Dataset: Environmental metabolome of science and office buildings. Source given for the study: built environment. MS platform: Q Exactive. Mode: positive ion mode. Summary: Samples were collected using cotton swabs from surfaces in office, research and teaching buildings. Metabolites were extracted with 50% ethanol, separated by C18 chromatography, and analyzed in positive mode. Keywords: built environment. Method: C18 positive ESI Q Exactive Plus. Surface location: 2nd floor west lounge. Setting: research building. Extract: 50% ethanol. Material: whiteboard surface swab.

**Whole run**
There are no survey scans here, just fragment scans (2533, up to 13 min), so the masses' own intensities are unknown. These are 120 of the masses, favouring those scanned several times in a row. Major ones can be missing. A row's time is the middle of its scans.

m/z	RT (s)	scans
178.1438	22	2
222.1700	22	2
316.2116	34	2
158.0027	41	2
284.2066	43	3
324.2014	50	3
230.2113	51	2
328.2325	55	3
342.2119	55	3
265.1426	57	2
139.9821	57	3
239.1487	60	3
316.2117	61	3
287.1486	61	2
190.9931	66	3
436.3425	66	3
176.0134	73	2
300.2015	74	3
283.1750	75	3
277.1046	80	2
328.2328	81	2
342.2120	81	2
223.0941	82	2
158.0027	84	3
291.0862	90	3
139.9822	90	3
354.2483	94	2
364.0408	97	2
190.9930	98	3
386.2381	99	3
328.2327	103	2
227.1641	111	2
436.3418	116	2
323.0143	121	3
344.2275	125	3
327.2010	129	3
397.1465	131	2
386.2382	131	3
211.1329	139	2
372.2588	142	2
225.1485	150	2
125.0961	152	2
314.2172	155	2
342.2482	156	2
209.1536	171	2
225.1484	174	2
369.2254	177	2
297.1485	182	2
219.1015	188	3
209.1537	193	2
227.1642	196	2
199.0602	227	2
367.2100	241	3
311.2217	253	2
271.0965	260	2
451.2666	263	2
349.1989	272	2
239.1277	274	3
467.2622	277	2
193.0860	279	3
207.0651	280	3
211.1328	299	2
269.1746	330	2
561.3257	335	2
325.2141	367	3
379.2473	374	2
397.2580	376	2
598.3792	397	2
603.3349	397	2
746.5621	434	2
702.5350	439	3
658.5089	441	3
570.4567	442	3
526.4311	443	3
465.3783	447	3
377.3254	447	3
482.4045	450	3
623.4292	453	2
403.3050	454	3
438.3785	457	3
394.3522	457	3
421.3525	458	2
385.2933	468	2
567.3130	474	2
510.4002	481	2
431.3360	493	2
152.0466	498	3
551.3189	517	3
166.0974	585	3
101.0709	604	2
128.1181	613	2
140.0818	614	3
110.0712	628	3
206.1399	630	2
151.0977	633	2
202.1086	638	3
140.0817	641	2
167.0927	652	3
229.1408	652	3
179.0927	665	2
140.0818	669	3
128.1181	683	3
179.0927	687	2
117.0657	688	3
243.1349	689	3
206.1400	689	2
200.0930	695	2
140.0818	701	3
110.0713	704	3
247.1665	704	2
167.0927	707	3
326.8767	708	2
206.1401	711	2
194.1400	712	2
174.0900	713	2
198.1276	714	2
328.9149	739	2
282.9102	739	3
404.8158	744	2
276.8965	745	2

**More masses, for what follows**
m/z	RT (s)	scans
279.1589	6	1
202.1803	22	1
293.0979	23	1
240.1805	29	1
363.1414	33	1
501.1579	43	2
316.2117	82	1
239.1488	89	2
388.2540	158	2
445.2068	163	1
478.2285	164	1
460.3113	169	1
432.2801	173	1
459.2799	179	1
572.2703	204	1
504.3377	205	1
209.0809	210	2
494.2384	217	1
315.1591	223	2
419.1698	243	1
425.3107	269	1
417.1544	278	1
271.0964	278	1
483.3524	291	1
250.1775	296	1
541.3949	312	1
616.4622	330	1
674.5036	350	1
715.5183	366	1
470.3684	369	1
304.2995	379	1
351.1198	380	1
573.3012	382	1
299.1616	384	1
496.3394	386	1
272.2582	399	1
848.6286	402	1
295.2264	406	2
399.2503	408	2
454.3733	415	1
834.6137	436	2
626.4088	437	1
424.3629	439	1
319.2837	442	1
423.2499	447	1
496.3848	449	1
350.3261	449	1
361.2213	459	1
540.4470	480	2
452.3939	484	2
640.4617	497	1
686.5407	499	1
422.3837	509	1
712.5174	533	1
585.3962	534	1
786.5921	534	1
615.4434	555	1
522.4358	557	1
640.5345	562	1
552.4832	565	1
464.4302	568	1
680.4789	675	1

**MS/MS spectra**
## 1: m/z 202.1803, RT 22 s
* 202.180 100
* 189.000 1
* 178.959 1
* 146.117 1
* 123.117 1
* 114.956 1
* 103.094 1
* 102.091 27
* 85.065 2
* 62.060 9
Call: Level 2: 4-Hydroxy-1-(2-hydroxyethyl)-2,2,6,6-tetramethylpiperidine | C11H23NO2 | [M+H]+ | CC1(C)CC(O)CC(C)(C)N1CCO.
Assigned peaks: 202.180 precursor | 146.117 C7H16NO2+ (C4H8 lost) | 123.117 C9H15+ | 102.091 C5H12NO+ (C6H12O lost) | 85.065 C5H9O+ (C6H15NO lost) | 62.060 C2H8NO+ (C9H16O lost)

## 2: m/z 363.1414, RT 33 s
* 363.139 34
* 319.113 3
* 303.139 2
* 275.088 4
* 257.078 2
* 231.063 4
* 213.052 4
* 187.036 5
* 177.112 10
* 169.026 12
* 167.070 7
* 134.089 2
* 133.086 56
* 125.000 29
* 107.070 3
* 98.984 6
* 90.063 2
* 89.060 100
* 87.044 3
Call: Tentatively hexaethylene glycol monophosphate, O=P(O)(O)OCCOCCOCCOCCOCCOCCO or a related isomer (C12H27O10P, [M+H]+).
Assigned peaks: 363.139 precursor | 275.088 C8H20O8P+ (C4H8O2 lost) | 231.063 C6H16O7P+ (C6H12O3 lost) | 213.052 C6H14O6P+ (C6H14O4 lost) | 187.036 C4H12O6P+ (C8H16O4 lost) | 177.112 C8H17O4+ (C4H11O6P lost) | 169.026 C4H10O5P+ (C8H18O5 lost) | 167.070 C9H11O3+ | 133.086 C6H13O3+ | 125.000 C2H6O4P+ | 98.984 H4O4P+ | 89.060 C4H9O2+
Structure candidates for C12H27O10P [M+H]+, most likely first: hexaethylene glycol monophosphate, O=P(O)(O)OCCOCCOCCOCCOCCOCCO, p=0.15 | bis[2-[2-(2-hydroxyethoxy)ethoxy]ethyl] hydrogen phosphate, O=P(O)(OCCOCCOCCO)OCCOCCOCCO, p=0.14 | something else, p=0.71

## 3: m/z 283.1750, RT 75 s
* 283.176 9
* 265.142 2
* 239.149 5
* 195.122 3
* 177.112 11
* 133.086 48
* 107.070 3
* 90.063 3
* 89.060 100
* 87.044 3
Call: Level 2: Hexaethylene glycol | C12H26O7 | [M+H]+ | OCCOCCOCCOCCOCCOCCO. Class: Organic oxygen compounds / Organooxygen compounds.
Assigned peaks: 283.176 precursor | 239.149 C10H23O6+ (C2H4O lost) | 195.122 C8H19O5+ (C4H8O2 lost) | 177.112 C8H17O4+ (C4H10O3 lost) | 133.086 C6H13O3+ (C6H14O4 lost) | 89.060 C4H9O2+ (C8H18O5 lost) | 87.044 C4H7O2+

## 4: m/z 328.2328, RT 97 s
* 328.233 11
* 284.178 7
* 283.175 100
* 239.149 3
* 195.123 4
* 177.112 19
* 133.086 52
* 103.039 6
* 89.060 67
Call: Tentatively CCOCCOCCOCCOCCOCCOCCO (C14H30O7, [M+NH4]+).
Assigned peaks: 328.233 precursor | 283.175 C12H27O7+ (C2H7N lost) | 177.112 C8H17O4+ | 133.086 C6H13O3+ | 103.039 C4H7O3+ | 89.060 C4H9O2+
Structure candidates for C14H30O7 [M+NH4]+, most likely first: CCOCCOCCOCCOCCOCCOCCO, p=0.63 | something else, p=0.37

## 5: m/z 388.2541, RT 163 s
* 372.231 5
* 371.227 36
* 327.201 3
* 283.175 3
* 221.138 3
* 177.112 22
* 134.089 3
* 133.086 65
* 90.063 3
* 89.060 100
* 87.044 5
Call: Octaethylene glycol, OCCOCCOCCOCCOCCOCCOCCOCCO; C16H34O9, [M+NH4]+. No standard was run. Class: Organooxygen compounds.
Assigned peaks: 371.227 C16H35O9+ (NH3 lost) | 177.112 C8H17O4+ | 133.086 C6H13O3+ | 89.060 C4H9O2+ | 87.044 C4H7O2+
Structure candidates for C16H34O9 [M+NH4]+, most likely first: Octaethylene glycol, OCCOCCOCCOCCOCCOCCOCCOCCO, p=0.91 | something else, p=0.09

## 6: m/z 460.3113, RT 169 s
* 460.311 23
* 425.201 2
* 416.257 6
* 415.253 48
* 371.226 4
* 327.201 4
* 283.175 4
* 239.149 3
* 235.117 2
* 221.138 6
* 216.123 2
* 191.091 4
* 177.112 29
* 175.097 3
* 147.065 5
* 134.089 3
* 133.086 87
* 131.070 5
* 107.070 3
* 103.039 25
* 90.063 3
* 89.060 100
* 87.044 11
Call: Tentatively PEG-10EO, CCOCCOCCOCCOCCOCCOCCOCCOCCOCCO (C20H42O10, [M+NH4]+).
Assigned peaks: 460.311 precursor | 415.253 C18H39O10+ (C2H7N lost) | 221.138 C10H21O5+ | 191.091 C8H15O5+ | 177.112 C8H17O4+ | 147.065 C6H11O4+ | 133.086 C6H13O3+ | 131.070 C6H11O3+ | 103.039 C4H7O3+ | 89.060 C4H9O2+ | 87.044 C4H7O2+
Structure candidates for C20H42O10 [M+NH4]+, most likely first: PEG-10EO, CCOCCOCCOCCOCCOCCOCCOCCOCCOCCO, p=0.54 | something else, p=0.46

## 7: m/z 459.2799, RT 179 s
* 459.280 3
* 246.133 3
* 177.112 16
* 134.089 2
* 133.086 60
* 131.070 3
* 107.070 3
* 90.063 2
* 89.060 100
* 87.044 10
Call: [M+H]+ of C20H42O11. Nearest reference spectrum decaethylene glycol, OCCOCCOCCOCCOCCOCCOCCOCCOCCOCCO; the fit is partial, so an isomer is as likely.
Assigned peaks: 459.280 precursor | 177.112 C8H17O4+ | 133.086 C6H13O3+ | 131.070 C6H11O3+ | 107.070 C4H11O3+ | 89.060 C4H9O2+ | 87.044 C4H7O2+

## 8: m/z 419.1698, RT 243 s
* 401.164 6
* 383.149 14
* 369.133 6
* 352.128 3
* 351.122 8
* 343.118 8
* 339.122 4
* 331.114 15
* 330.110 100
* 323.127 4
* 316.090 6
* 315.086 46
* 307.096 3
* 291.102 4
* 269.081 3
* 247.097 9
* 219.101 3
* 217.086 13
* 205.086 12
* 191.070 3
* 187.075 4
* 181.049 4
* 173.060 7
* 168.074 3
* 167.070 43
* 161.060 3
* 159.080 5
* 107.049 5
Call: [M+H]+ of C22H26O8; probably syringaresinol, COc1cc(C2OCC3C(c4cc(OC)c(O)c(OC)c4)OCC23)cc(OC)c1O or a near isomer.
Assigned peaks: 383.149 C22H23O6+ (2 H2O lost) | 369.133 C21H21O6+ | 351.122 C21H19O5+ | 343.118 C19H19O6+ (C3H8O2 lost) | 330.110 C18H18O6+• | 323.127 C20H19O4+ | 315.086 C17H15O6+ (C5H12O2 lost) | 291.102 C19H15O3+ | 247.097 C14H15O4+ (C8H12O4 lost) | 217.086 C13H13O3+ | 205.086 C12H13O3+ | 187.075 C12H11O2+ | 173.060 C11H9O2+ | 167.070 C9H11O3+ | 159.080 C11H11O+ | 107.049 C7H7O+
Structure candidates for C22H26O8 [M+H]+, most likely first: syringaresinol, COc1cc(C2OCC3C(c4cc(OC)c(O)c(OC)c4)OCC23)cc(OC)c1O, p=0.34 | something else, p=0.66

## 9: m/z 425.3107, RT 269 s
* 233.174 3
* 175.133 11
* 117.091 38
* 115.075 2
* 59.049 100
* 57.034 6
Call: Putatively PPG (7) (C21H44O8, [M+H]+): CC(O)COC(C)COC(C)COC(C)COC(C)COC(C)COC(C)CO. (Organic oxygen compounds / Organooxygen compounds).
Assigned peaks: 233.174 C12H25O4+ (C9H20O4 lost) | 175.133 C9H19O3+ | 117.091 C6H13O2+ | 115.075 C6H11O2+ | 59.049 C3H7O+ | 57.034 C3H5O+

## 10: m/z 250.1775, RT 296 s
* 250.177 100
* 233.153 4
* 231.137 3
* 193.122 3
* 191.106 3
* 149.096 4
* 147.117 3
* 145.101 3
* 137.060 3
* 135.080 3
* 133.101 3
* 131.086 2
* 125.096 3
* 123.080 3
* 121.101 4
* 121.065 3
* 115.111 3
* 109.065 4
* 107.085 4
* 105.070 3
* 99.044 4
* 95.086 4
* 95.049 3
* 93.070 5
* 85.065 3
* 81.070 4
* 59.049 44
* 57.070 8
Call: Tentatively 13-aminotridec-8-enoic acid, NCCCCC=CCCCCCCC(=O)O or a related isomer (C13H25NO2, [M+Na]+). Another ion of the same compound would help confirm this.
Assigned peaks: 250.177 precursor | 149.096 C10H13O+ | 147.117 C11H15+ | 145.101 C11H13+ | 135.080 C9H11O+ | 133.101 C10H13+ | 131.086 C10H11+ | 125.096 C8H13O+ (C5H12NNaO lost) | 123.080 C8H11O+ | 121.101 C9H13+ | 121.065 C8H9O+ | 115.111 C7H15O+ (C6H10NNaO lost) | 109.065 C7H9O+ | 107.085 C8H11+ | 105.070 C8H9+ | 99.044 C5H7O2+ (C8H18NNa lost) | 95.086 C7H11+ (C6H14NNaO2 lost) | 95.049 C6H7O+ | 93.070 C7H9+ | 85.065 C5H9O+ (C8H16NNaO lost) | 81.070 C6H9+ (C7H16NNaO2 lost) | 59.049 C3H7O+ (C10H18NNaO lost) | 57.070 C4H9+ (C9H16NNaO2 lost)

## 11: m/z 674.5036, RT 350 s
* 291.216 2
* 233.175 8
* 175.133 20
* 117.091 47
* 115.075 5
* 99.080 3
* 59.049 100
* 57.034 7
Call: PPG (11), CC(O)COC(C)COC(C)COC(C)COC(C)COC(C)COC(C)COC(C)COC(C)COC(C)COC(C)CO; C33H68O12, [M+NH4]+. No standard was run. Class: Organooxygen compounds.
Assigned peaks: 233.175 C12H25O4+ | 175.133 C9H19O3+ | 117.091 C6H13O2+ | 115.075 C6H11O2+ | 59.049 C3H7O+ | 57.034 C3H5O+
Structure candidates for C33H68O12 [M+NH4]+, most likely first: PPG (11), CC(O)COC(C)COC(C)COC(C)COC(C)COC(C)COC(C)COC(C)COC(C)COC(C)COC(C)CO, p=0.94 | something else, p=0.06

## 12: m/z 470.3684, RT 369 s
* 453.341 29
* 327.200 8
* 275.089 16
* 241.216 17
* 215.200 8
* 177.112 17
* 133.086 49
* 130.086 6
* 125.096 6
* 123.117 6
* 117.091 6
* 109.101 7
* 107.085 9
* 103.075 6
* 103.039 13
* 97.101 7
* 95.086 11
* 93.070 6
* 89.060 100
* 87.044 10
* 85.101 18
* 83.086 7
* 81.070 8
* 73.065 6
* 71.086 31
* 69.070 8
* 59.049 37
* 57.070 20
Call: Tentatively CCCCCCCCCOCCOCCOCCOCCOCCOCCOCCO or a related isomer (C23H48O8, [M+NH4]+). Class: Organooxygen compounds.
Assigned peaks: 453.341 C23H49O8+ (NH3 lost) | 241.216 C15H29O2+ | 215.200 C13H27O2+ | 177.112 C8H17O4+ | 133.086 C6H13O3+ | 125.096 C8H13O+ | 123.117 C9H15+ | 117.091 C6H13O2+ | 109.101 C8H13+ | 107.085 C8H11+ | 103.075 C5H11O2+ | 103.039 C4H7O3+ | 97.101 C7H13+ | 95.086 C7H11+ | 93.070 C7H9+ | 89.060 C4H9O2+ | 87.044 C4H7O2+ | 85.101 C6H13+ | 83.086 C6H11+ | 81.070 C6H9+ | 73.065 C4H9O+ | 71.086 C5H11+ | 69.070 C5H9+ | 59.049 C3H7O+ | 57.070 C4H9+
Structure candidates for C23H48O8 [M+NH4]+, most likely first: CCCCCCCCCOCCOCCOCCOCCOCCOCCOCCO, p=0.39 | something else, p=0.61

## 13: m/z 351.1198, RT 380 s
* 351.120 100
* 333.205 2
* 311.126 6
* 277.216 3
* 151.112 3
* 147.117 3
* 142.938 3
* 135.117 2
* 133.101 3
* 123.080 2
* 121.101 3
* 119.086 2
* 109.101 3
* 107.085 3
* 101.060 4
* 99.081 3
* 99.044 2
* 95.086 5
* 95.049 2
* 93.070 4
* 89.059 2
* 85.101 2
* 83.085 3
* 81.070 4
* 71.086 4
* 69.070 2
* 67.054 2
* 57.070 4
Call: Tentatively 2-(2-benzoyloxyethoxy)ethyl 4-methylbenzoate, Cc1ccc(C(=O)OCCOCCOC(=O)c2ccccc2)cc1 (C19H20O5, [M+Na]+). Class: Benzene and substituted derivatives. Another ion of the same compound would help confirm this.
Assigned peaks: 351.120 precursor | 151.112 C10H15O+ | 147.117 C11H15+ | 135.117 C10H15+ | 133.101 C10H13+ | 123.080 C8H11O+ | 121.101 C9H13+ | 119.086 C9H11+ | 109.101 C8H13+ | 107.085 C8H11+ | 101.060 C5H9O2+ | 99.081 C6H11O+ | 99.044 C5H7O2+ | 95.086 C7H11+ | 95.049 C6H7O+ | 93.070 C7H9+ | 85.101 C6H13+ | 83.085 C6H11+ | 81.070 C6H9+ | 71.086 C5H11+ | 69.070 C5H9+ | 67.054 C5H7+ | 57.070 C4H9+

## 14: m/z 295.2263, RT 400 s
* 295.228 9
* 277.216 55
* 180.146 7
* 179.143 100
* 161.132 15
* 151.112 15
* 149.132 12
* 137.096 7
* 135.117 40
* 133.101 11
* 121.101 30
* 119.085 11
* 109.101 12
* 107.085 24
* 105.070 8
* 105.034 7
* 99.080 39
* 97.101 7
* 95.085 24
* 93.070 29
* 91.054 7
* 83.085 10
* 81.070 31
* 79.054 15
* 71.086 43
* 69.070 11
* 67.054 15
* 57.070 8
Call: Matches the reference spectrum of FA 18:3;O: C18H30O3, ion [M+H]+. The places of the oxygens and of any double bond are not determined.
Assigned peaks: 295.228 precursor | 277.216 C18H29O2+ (H2O lost) | 179.143 C12H19O+ (C6H12O2 lost) | 161.132 C12H17+ (C6H14O3 lost) | 151.112 C10H15O+ (C8H16O2 lost) | 149.132 C11H17+ (C7H14O3 lost) | 137.096 C9H13O+ (C9H18O2 lost) | 135.117 C10H15+ (C8H16O3 lost) | 133.101 C10H13+ (C8H18O3 lost) | 121.101 C9H13+ (C9H18O3 lost) | 119.085 C9H11+ (C9H20O3 lost) | 109.101 C8H13+ (C10H18O3 lost) | 107.085 C8H11+ (C10H20O3 lost) | 105.070 C8H9+ (C10H22O3 lost) | 99.080 C6H11O+ (C12H20O2 lost) | 97.101 C7H13+ (C11H18O3 lost) | 95.085 C7H11+ | 93.070 C7H9+ | 91.054 C7H7+ | 83.085 C6H11+ | 81.070 C6H9+ | 79.054 C6H7+ | 71.086 C5H11+ | 69.070 C5H9+ | 67.054 C5H7+

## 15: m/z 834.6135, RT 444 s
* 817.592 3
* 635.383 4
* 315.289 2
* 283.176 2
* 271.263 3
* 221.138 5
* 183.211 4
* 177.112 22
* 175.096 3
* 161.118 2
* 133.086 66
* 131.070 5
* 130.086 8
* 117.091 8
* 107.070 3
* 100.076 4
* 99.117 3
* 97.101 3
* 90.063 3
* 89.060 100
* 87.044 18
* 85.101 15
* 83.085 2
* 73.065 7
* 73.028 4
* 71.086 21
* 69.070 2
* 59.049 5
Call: Tentatively CCCCCCCCCCCCCOCCOCCOCCOCCOCCOCCOCCOCCOCCOCCOCCOCCOCCOCCO or a related isomer (C41H84O15, [M+NH4]+). Class: Organooxygen compounds.
Assigned peaks: 221.138 C10H21O5+ | 177.112 C8H17O4+ | 133.086 C6H13O3+ | 131.070 C6H11O3+ | 117.091 C6H13O2+ | 89.060 C4H9O2+ | 87.044 C4H7O2+ | 85.101 C6H13+ | 73.065 C4H9O+ | 73.028 C3H5O2+ | 71.086 C5H11+ | 59.049 C3H7O+
Structure candidates for C41H84O15 [M+NH4]+, most likely first: CCCCCCCCCCCCCOCCOCCOCCOCCOCCOCCOCCOCCOCCOCCOCCOCCOCCOCCO, p=0.37 | CC(C)CCCCCCCCCCOCCOCCOCCOCCOCCOCCOCCOCCOCCOCCOCCOCCOCCOCCO, p=0.05 | something else, p=0.58

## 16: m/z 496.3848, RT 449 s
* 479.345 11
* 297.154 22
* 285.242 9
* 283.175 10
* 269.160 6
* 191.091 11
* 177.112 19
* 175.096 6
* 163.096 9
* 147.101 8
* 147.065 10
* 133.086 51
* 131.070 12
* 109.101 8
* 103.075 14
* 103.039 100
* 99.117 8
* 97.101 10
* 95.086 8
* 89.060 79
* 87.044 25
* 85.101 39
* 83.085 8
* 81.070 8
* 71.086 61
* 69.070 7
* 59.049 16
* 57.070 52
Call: Tentatively CCCCCCCCCCCCCOCCOCCOCCOCCOCCOCC(=O)O or a related isomer (C25H50O8, [M+NH4]+). Class: Carboxylic acids and derivatives.
Assigned peaks: 297.154 C12H25O8+ (C13H29N lost) | 283.175 C12H27O7+ | 269.160 C11H25O7+ | 191.091 C8H15O5+ | 177.112 C8H17O4+ | 175.096 C8H15O4+ | 163.096 C7H15O4+ | 147.101 C7H15O3+ | 147.065 C6H11O4+ | 133.086 C6H13O3+ | 131.070 C6H11O3+ | 109.101 C8H13+ | 103.075 C5H11O2+ | 103.039 C4H7O3+ | 99.117 C7H15+ | 97.101 C7H13+ | 95.086 C7H11+ | 89.060 C4H9O2+ | 87.044 C4H7O2+ | 85.101 C6H13+ | 83.085 C6H11+ | 81.070 C6H9+ | 71.086 C5H11+ | 69.070 C5H9+ | 59.049 C3H7O+ | 57.070 C4H9+

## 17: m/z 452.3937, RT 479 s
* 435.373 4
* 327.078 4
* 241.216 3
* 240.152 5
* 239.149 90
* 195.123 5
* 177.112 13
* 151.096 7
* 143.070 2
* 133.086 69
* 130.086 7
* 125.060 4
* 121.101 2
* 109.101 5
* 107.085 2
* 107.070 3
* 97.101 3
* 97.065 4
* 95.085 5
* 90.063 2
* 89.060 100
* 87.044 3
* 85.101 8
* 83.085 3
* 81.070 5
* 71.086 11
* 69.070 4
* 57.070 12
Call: [M+NH4]+ of C24H50O6; probably CCCCCCCCCCCCCCOCCOCCOCCOCCOCCO or a near isomer. Class: Organooxygen compounds.
Assigned peaks: 239.149 C10H23O6+ | 195.123 C8H19O5+ | 151.096 C6H15O4+ | 125.060 C7H9O2+ | 109.101 C8H13+ | 95.085 C7H11+ | 85.101 C6H13+ | 81.070 C6H9+ | 71.086 C5H11+ | 69.070 C5H9+ | 57.070 C4H9+

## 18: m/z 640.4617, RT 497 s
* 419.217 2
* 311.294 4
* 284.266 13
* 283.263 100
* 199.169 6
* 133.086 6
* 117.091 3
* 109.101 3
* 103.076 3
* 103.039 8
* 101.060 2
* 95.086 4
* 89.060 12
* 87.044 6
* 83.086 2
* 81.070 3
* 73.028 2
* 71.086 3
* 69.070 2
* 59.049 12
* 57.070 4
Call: Tentatively CCCCCCCCCCCCCCCC(=O)OCCOCCOCCOCCOCCOCCOCCOCC(=O)O or a related isomer (C32H62O11, [M+NH4]+).
Assigned peaks: 283.263 C18H35O2+ | 199.169 C12H23O2+ | 133.086 C6H13O3+ | 103.039 C4H7O3+ | 89.060 C4H9O2+ | 87.044 C4H7O2+ | 59.049 C3H7O+

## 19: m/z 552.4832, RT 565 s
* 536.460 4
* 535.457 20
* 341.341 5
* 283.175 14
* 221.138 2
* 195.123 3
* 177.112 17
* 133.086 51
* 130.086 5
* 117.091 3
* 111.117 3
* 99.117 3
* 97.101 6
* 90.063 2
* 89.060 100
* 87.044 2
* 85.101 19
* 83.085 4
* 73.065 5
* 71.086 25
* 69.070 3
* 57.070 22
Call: Tentatively CCCCCCCCCCCCCCCCCCOCCOCCOCCOCCOCCOCCO or a related isomer (C30H62O7, [M+NH4]+). Class: Organooxygen compounds.
Assigned peaks: 535.457 C30H63O7+ (NH3 lost) | 283.175 C12H27O7+ | 97.101 C7H13+ | 85.101 C6H13+ | 73.065 C4H9O+ | 71.086 C5H11+ | 57.070 C4H9+

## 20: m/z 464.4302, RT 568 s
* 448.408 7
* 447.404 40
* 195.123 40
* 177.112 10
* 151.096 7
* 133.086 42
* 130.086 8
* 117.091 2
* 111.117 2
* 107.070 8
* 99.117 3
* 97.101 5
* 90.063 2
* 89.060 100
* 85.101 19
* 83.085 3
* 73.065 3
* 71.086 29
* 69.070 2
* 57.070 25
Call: Tentatively 2-[2-[2-(2-octadecoxyethoxy)ethoxy]ethoxy]ethanol, CCCCCCCCCCCCCCCCCCOCCOCCOCCOCCO or a related isomer (C26H54O5, [M+NH4]+). Class: Organooxygen compounds.
Assigned peaks: 447.404 C26H55O5+ (NH3 lost) | 195.123 C8H19O5+ | 151.096 C6H15O4+ | 107.070 C4H11O3+ | 97.101 C7H13+ | 85.101 C6H13+ | 71.086 C5H11+ | 57.070 C4H9+

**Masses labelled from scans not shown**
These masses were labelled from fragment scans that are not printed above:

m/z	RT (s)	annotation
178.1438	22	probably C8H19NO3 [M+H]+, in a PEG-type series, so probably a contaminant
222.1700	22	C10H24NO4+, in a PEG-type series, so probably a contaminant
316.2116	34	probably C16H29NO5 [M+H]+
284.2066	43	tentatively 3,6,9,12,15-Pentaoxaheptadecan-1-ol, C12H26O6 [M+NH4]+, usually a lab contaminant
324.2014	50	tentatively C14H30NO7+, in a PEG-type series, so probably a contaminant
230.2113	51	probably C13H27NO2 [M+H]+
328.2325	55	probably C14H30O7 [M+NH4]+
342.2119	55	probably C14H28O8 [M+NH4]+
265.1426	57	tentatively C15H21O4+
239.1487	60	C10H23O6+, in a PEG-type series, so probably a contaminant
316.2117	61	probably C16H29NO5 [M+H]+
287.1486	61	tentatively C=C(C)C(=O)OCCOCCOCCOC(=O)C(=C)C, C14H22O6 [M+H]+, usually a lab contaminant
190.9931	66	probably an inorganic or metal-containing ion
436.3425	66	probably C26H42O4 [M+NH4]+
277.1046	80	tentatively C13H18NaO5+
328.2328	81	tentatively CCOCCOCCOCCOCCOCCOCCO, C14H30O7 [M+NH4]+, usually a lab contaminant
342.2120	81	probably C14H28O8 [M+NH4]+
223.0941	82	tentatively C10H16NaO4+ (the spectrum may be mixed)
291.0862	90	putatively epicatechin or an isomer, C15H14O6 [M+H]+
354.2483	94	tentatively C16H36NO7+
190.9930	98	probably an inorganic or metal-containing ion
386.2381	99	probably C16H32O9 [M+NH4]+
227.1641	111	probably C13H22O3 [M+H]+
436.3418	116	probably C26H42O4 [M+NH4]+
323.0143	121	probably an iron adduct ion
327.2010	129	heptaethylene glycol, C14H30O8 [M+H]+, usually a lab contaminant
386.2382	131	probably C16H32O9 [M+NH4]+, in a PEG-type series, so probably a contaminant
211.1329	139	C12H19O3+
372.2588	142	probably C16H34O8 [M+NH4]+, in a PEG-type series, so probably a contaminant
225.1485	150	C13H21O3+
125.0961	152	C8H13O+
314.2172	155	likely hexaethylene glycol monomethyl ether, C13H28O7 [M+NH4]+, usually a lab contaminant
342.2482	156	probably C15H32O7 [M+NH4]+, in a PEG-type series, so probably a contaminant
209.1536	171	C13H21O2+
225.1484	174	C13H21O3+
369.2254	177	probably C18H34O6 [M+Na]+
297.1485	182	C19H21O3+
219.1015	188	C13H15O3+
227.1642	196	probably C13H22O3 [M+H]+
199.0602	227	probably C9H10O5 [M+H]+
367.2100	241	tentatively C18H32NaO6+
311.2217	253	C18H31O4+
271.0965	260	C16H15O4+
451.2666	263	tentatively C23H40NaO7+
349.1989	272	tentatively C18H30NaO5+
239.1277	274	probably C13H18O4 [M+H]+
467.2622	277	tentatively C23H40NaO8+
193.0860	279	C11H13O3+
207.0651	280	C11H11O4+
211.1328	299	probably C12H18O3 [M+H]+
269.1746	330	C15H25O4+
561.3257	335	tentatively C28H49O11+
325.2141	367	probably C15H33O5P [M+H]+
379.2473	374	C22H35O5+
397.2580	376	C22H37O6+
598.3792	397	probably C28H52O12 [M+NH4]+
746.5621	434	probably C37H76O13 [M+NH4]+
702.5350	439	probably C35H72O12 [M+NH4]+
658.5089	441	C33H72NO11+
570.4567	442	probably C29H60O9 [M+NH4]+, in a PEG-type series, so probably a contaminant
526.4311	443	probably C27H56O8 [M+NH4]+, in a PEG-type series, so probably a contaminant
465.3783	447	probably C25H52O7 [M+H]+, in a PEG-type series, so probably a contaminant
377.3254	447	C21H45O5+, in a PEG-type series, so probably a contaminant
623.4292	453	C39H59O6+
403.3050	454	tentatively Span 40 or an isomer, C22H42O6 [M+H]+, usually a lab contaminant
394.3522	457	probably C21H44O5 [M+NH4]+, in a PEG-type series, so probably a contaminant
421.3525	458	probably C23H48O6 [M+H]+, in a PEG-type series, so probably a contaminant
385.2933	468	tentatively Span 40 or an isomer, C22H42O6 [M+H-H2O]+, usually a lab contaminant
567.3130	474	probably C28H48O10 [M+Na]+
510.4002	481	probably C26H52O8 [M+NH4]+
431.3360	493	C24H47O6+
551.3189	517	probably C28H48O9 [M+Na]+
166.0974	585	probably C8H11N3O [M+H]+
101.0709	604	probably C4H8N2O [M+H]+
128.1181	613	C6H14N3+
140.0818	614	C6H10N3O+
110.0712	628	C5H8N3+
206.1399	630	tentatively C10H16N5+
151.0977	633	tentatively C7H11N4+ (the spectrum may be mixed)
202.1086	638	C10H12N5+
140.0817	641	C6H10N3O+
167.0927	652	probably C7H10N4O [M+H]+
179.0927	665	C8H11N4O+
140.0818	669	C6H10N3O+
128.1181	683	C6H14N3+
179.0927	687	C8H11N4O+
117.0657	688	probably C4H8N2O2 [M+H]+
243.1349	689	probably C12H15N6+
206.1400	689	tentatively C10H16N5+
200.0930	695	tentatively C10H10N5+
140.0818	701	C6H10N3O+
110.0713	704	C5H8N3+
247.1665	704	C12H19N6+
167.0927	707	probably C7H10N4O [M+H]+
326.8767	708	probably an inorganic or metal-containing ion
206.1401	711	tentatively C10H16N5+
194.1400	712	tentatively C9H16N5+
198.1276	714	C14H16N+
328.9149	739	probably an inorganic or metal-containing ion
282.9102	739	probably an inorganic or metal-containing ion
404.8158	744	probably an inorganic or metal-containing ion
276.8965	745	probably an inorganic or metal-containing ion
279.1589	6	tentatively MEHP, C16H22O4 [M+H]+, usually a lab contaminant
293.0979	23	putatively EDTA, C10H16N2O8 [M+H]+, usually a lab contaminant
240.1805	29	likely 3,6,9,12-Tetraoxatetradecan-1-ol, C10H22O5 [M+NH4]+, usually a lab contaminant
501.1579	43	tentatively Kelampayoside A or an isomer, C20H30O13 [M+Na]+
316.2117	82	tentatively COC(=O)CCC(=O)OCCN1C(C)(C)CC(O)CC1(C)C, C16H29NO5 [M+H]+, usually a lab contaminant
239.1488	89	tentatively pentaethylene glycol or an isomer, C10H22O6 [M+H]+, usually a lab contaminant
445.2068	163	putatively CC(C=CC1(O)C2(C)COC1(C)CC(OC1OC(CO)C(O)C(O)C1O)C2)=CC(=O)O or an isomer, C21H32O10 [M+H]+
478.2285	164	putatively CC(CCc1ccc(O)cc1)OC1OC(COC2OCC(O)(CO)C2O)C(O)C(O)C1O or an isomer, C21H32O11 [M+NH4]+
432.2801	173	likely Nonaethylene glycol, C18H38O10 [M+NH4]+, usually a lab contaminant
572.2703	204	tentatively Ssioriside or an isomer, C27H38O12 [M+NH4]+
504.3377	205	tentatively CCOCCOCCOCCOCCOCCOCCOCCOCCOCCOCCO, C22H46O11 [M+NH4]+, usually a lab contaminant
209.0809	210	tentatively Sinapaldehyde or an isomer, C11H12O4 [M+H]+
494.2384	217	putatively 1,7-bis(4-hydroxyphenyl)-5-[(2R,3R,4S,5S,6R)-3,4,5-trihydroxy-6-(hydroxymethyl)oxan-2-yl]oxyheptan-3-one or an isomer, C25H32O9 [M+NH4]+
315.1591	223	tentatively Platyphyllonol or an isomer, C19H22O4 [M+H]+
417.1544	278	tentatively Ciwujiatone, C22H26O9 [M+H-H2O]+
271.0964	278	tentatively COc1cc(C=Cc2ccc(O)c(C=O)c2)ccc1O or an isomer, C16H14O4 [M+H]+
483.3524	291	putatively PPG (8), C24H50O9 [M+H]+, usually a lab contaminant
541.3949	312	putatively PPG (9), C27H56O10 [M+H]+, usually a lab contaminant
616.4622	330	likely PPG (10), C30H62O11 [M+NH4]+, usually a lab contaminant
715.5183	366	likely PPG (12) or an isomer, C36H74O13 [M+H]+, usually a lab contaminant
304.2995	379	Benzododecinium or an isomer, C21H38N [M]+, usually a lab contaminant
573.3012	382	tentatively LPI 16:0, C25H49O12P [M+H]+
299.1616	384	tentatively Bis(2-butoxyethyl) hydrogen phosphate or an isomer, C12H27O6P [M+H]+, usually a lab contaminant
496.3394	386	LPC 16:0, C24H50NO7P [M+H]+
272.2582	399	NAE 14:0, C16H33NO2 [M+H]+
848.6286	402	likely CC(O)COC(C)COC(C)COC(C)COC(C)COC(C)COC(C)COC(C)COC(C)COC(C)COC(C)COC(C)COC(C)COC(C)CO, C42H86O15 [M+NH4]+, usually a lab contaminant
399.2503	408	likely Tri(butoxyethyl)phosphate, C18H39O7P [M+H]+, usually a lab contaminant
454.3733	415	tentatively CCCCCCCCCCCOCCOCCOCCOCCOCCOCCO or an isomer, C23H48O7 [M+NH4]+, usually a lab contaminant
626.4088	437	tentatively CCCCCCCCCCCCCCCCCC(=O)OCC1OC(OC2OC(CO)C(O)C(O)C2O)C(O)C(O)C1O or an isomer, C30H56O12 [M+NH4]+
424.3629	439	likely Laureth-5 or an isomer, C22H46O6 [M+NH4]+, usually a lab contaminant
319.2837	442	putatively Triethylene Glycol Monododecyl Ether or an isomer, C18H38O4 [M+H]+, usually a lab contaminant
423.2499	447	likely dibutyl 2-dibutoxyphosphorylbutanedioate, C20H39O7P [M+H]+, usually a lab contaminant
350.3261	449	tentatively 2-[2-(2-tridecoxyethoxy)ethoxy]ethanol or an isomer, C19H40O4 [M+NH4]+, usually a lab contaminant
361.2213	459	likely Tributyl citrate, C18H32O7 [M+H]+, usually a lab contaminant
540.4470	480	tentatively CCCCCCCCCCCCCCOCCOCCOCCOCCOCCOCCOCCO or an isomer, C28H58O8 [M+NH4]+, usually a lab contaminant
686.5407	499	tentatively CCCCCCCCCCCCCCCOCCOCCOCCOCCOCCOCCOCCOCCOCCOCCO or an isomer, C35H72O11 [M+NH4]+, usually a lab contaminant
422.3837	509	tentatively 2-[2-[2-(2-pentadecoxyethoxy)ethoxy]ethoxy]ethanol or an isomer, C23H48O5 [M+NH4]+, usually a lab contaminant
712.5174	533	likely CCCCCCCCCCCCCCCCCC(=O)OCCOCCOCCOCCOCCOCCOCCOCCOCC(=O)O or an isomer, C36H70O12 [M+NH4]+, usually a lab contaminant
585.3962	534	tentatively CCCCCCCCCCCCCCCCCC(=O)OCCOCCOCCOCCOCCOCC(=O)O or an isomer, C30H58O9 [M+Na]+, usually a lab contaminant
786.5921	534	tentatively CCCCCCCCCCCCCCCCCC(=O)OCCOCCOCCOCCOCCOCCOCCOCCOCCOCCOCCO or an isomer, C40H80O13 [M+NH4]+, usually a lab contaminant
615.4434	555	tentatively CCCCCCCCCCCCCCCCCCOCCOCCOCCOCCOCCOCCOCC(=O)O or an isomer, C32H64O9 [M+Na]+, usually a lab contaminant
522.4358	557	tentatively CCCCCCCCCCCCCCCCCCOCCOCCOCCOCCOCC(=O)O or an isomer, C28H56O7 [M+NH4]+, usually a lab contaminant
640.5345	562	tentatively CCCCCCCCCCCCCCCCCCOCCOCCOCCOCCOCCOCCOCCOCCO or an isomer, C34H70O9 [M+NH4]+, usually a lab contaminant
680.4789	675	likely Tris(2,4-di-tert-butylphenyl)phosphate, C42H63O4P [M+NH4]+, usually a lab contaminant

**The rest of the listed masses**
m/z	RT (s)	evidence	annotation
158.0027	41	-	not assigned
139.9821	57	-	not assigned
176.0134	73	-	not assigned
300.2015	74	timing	probably [M+NH4]+ of the molecule that gives 283.1750 (putatively Hexaethylene glycol), usually a lab contaminant
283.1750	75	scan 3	putatively Hexaethylene glycol, C12H26O7 [M+H]+, usually a lab contaminant
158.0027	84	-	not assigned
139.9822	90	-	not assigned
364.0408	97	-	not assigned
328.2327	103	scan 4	tentatively CCOCCOCCOCCOCCOCCOCCO, C14H30O7 [M+NH4]+, usually a lab contaminant
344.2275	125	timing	probably [M+NH4]+ of the molecule that gives 327.2010 (heptaethylene glycol), usually a lab contaminant
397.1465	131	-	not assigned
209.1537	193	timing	probably [M+H-H2O]+ of the molecule that gives 227.1642 (C13H22O3)
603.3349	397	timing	probably [M+Na]+ of the molecule that gives 598.3792 (C28H52O12)
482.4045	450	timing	probably [M+NH4]+ of the molecule that gives 465.3783 (C25H52O7), in a PEG-type series, so probably a contaminant
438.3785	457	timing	probably [M+NH4]+ of the molecule that gives 421.3525 (C23H48O6), in a PEG-type series, so probably a contaminant
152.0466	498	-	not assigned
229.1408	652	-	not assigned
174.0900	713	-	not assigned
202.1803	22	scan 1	putatively 4-Hydroxy-1-(2-hydroxyethyl)-2,2,6,6-tetramethylpiperidine, C11H23NO2 [M+H]+, usually a lab contaminant
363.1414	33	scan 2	tentatively hexaethylene glycol monophosphate or an isomer, C12H27O10P [M+H]+, usually a lab contaminant
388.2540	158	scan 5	Octaethylene glycol, C16H34O9 [M+NH4]+, usually a lab contaminant
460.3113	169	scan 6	tentatively PEG-10EO, C20H42O10 [M+NH4]+, usually a lab contaminant
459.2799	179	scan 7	tentatively decaethylene glycol or an isomer, C20H42O11 [M+H]+, usually a lab contaminant
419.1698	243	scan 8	likely syringaresinol or an isomer, C22H26O8 [M+H]+
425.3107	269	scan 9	putatively PPG (7), C21H44O8 [M+H]+, usually a lab contaminant
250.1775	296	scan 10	tentatively 13-aminotridec-8-enoic acid or an isomer, C13H25NO2 [M+Na]+
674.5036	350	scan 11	PPG (11), C33H68O12 [M+NH4]+, usually a lab contaminant
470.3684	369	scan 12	tentatively CCCCCCCCCOCCOCCOCCOCCOCCOCCOCCO or an isomer, C23H48O8 [M+NH4]+, usually a lab contaminant
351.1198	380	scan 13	tentatively 2-(2-benzoyloxyethoxy)ethyl 4-methylbenzoate, C19H20O5 [M+Na]+, usually a lab contaminant
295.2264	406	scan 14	putatively FA 18:3;O, C18H30O3 [M+H]+
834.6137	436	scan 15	tentatively CCCCCCCCCCCCCOCCOCCOCCOCCOCCOCCOCCOCCOCCOCCOCCOCCOCCOCCO or an isomer, C41H84O15 [M+NH4]+, usually a lab contaminant
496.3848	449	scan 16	tentatively CCCCCCCCCCCCCOCCOCCOCCOCCOCCOCC(=O)O or an isomer, C25H50O8 [M+NH4]+, usually a lab contaminant
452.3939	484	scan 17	likely CCCCCCCCCCCCCCOCCOCCOCCOCCOCCO or an isomer, C24H50O6 [M+NH4]+, usually a lab contaminant
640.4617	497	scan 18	tentatively CCCCCCCCCCCCCCCC(=O)OCCOCCOCCOCCOCCOCCOCCOCC(=O)O or an isomer, C32H62O11 [M+NH4]+, usually a lab contaminant
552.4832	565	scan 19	tentatively CCCCCCCCCCCCCCCCCCOCCOCCOCCOCCOCCOCCO or an isomer, C30H62O7 [M+NH4]+, usually a lab contaminant
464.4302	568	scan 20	tentatively 2-[2-[2-(2-octadecoxyethoxy)ethoxy]ethoxy]ethanol or an isomer, C26H54O5 [M+NH4]+, usually a lab contaminant

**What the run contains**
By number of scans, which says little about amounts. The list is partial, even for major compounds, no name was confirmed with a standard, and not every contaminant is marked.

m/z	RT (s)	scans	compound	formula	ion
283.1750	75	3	putatively Hexaethylene glycol, usually a lab contaminant	C12H26O7	[M+H]+
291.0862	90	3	putatively epicatechin or an isomer	C15H14O6	[M+H]+
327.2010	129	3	heptaethylene glycol, usually a lab contaminant	C14H30O8	[M+H]+
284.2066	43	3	tentatively 3,6,9,12,15-Pentaoxaheptadecan-1-ol, usually a lab contaminant	C12H26O6	[M+NH4]+
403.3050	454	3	tentatively Span 40 or an isomer, usually a lab contaminant	C22H42O6	[M+H]+
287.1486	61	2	tentatively C=C(C)C(=O)OCCOCCOCCOC(=O)C(=C)C, usually a lab contaminant	C14H22O6	[M+H]+
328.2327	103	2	tentatively CCOCCOCCOCCOCCOCCOCCO, usually a lab contaminant	C14H30O7	[M+NH4]+
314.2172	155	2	likely hexaethylene glycol monomethyl ether, usually a lab contaminant	C13H28O7	[M+NH4]+
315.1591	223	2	tentatively Platyphyllonol or an isomer	C19H22O4	[M+H]+
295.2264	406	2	putatively FA 18:3;O	C18H30O3	[M+H]+
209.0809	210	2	tentatively Sinapaldehyde or an isomer	C11H12O4	[M+H]+
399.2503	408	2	likely Tri(butoxyethyl)phosphate, usually a lab contaminant	C18H39O7P	[M+H]+
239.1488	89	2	tentatively pentaethylene glycol or an isomer, usually a lab contaminant	C10H22O6	[M+H]+
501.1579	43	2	tentatively Kelampayoside A or an isomer	C20H30O13	[M+Na]+
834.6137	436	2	tentatively CCCCCCCCCCCCCOCCOCCOCCOCCOCCOCCOCCOCCOCCOCCOCCOCCOCCOCCO or an isomer, usually a lab contaminant	C41H84O15	[M+NH4]+
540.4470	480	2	tentatively CCCCCCCCCCCCCCOCCOCCOCCOCCOCCOCCOCCO or an isomer, usually a lab contaminant	C28H58O8	[M+NH4]+
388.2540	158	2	Octaethylene glycol, usually a lab contaminant	C16H34O9	[M+NH4]+
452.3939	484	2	likely CCCCCCCCCCCCCCOCCOCCOCCOCCOCCO or an isomer, usually a lab contaminant	C24H50O6	[M+NH4]+
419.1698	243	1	likely syringaresinol or an isomer	C22H26O8	[M+H]+
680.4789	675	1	likely Tris(2,4-di-tert-butylphenyl)phosphate, usually a lab contaminant	C42H63O4P	[M+NH4]+
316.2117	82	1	tentatively COC(=O)CCC(=O)OCCN1C(C)(C)CC(O)CC1(C)C, usually a lab contaminant	C16H29NO5	[M+H]+
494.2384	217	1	putatively 1,7-bis(4-hydroxyphenyl)-5-[(2R,3R,4S,5S,6R)-3,4,5-trihydroxy-6-(hydroxymethyl)oxan-2-yl]oxyheptan-3-one or an isomer	C25H32O9	[M+NH4]+
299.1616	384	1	tentatively Bis(2-butoxyethyl) hydrogen phosphate or an isomer, usually a lab contaminant	C12H27O6P	[M+H]+
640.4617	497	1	tentatively CCCCCCCCCCCCCCCC(=O)OCCOCCOCCOCCOCCOCCOCCOCC(=O)O or an isomer, usually a lab contaminant	C32H62O11	[M+NH4]+
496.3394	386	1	LPC 16:0	C24H50NO7P	[M+H]+
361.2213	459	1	likely Tributyl citrate, usually a lab contaminant	C18H32O7	[M+H]+
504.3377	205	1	tentatively CCOCCOCCOCCOCCOCCOCCOCCOCCOCCOCCO, usually a lab contaminant	C22H46O11	[M+NH4]+
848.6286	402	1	likely CC(O)COC(C)COC(C)COC(C)COC(C)COC(C)COC(C)COC(C)COC(C)COC(C)COC(C)COC(C)COC(C)COC(C)CO, usually a lab contaminant	C42H86O15	[M+NH4]+
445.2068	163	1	putatively CC(C=CC1(O)C2(C)COC1(C)CC(OC1OC(CO)C(O)C(O)C1O)C2)=CC(=O)O or an isomer	C21H32O10	[M+H]+
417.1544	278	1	tentatively Ciwujiatone	C22H26O9	[M+H-H2O]+
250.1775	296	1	tentatively 13-aminotridec-8-enoic acid or an isomer	C13H25NO2	[M+Na]+
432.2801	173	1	likely Nonaethylene glycol, usually a lab contaminant	C18H38O10	[M+NH4]+
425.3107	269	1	putatively PPG (7), usually a lab contaminant	C21H44O8	[M+H]+
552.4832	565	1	tentatively CCCCCCCCCCCCCCCCCCOCCOCCOCCOCCOCCOCCO or an isomer, usually a lab contaminant	C30H62O7	[M+NH4]+
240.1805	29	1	likely 3,6,9,12-Tetraoxatetradecan-1-ol, usually a lab contaminant	C10H22O5	[M+NH4]+
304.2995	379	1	Benzododecinium or an isomer, usually a lab contaminant	C21H38N	[M]+
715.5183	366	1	likely PPG (12) or an isomer, usually a lab contaminant	C36H74O13	[M+H]+
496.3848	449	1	tentatively CCCCCCCCCCCCCOCCOCCOCCOCCOCCOCC(=O)O or an isomer, usually a lab contaminant	C25H50O8	[M+NH4]+
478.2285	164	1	putatively CC(CCc1ccc(O)cc1)OC1OC(COC2OCC(O)(CO)C2O)C(O)C(O)C1O or an isomer	C21H32O11	[M+NH4]+
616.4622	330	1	likely PPG (10), usually a lab contaminant	C30H62O11	[M+NH4]+
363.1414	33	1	tentatively hexaethylene glycol monophosphate or an isomer, usually a lab contaminant	C12H27O10P	[M+H]+
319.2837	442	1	putatively Triethylene Glycol Monododecyl Ether or an isomer, usually a lab contaminant	C18H38O4	[M+H]+
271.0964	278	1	tentatively COc1cc(C=Cc2ccc(O)c(C=O)c2)ccc1O or an isomer	C16H14O4	[M+H]+
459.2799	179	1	tentatively decaethylene glycol or an isomer, usually a lab contaminant	C20H42O11	[M+H]+
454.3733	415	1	tentatively CCCCCCCCCCCOCCOCCOCCOCCOCCOCCO or an isomer, usually a lab contaminant	C23H48O7	[M+NH4]+
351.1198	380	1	tentatively 2-(2-benzoyloxyethoxy)ethyl 4-methylbenzoate, usually a lab contaminant	C19H20O5	[M+Na]+
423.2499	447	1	likely dibutyl 2-dibutoxyphosphorylbutanedioate, usually a lab contaminant	C20H39O7P	[M+H]+
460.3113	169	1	tentatively PEG-10EO, usually a lab contaminant	C20H42O10	[M+NH4]+
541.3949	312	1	putatively PPG (9), usually a lab contaminant	C27H56O10	[M+H]+
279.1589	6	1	tentatively MEHP, usually a lab contaminant	C16H22O4	[M+H]+
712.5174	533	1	likely CCCCCCCCCCCCCCCCCC(=O)OCCOCCOCCOCCOCCOCCOCCOCCOCC(=O)O or an isomer, usually a lab contaminant	C36H70O12	[M+NH4]+
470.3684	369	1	tentatively CCCCCCCCCOCCOCCOCCOCCOCCOCCOCCO or an isomer, usually a lab contaminant	C23H48O8	[M+NH4]+
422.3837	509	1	tentatively 2-[2-[2-(2-pentadecoxyethoxy)ethoxy]ethoxy]ethanol or an isomer, usually a lab contaminant	C23H48O5	[M+NH4]+
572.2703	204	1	tentatively Ssioriside or an isomer	C27H38O12	[M+NH4]+
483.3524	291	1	putatively PPG (8), usually a lab contaminant	C24H50O9	[M+H]+
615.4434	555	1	tentatively CCCCCCCCCCCCCCCCCCOCCOCCOCCOCCOCCOCCOCC(=O)O or an isomer, usually a lab contaminant	C32H64O9	[M+Na]+
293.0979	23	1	putatively EDTA, usually a lab contaminant	C10H16N2O8	[M+H]+
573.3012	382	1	tentatively LPI 16:0	C25H49O12P	[M+H]+
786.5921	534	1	tentatively CCCCCCCCCCCCCCCCCC(=O)OCCOCCOCCOCCOCCOCCOCCOCCOCCOCCOCCO or an isomer, usually a lab contaminant	C40H80O13	[M+NH4]+
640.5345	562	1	tentatively CCCCCCCCCCCCCCCCCCOCCOCCOCCOCCOCCOCCOCCOCCO or an isomer, usually a lab contaminant	C34H70O9	[M+NH4]+
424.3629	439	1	likely Laureth-5 or an isomer, usually a lab contaminant	C22H46O6	[M+NH4]+
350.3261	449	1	tentatively 2-[2-(2-tridecoxyethoxy)ethoxy]ethanol or an isomer, usually a lab contaminant	C19H40O4	[M+NH4]+
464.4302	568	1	tentatively 2-[2-[2-(2-octadecoxyethoxy)ethoxy]ethoxy]ethanol or an isomer, usually a lab contaminant	C26H54O5	[M+NH4]+
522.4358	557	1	tentatively CCCCCCCCCCCCCCCCCCOCCOCCOCCOCCOCC(=O)O or an isomer, usually a lab contaminant	C28H56O7	[M+NH4]+
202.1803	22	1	putatively 4-Hydroxy-1-(2-hydroxyethyl)-2,2,6,6-tetramethylpiperidine, usually a lab contaminant	C11H23NO2	[M+H]+
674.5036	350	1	PPG (11), usually a lab contaminant	C33H68O12	[M+NH4]+
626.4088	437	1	tentatively CCCCCCCCCCCCCCCCCC(=O)OCC1OC(OC2OC(CO)C(O)C(O)C2O)C(O)C(O)C1O or an isomer	C30H56O12	[M+NH4]+
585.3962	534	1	tentatively CCCCCCCCCCCCCCCCCC(=O)OCCOCCOCCOCCOCCOCC(=O)O or an isomer, usually a lab contaminant	C30H58O9	[M+Na]+
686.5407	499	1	tentatively CCCCCCCCCCCCCCCOCCOCCOCCOCCOCCOCCOCCOCCOCCOCCO or an isomer, usually a lab contaminant	C35H72O11	[M+NH4]+
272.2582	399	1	NAE 14:0	C16H33NO2	[M+H]+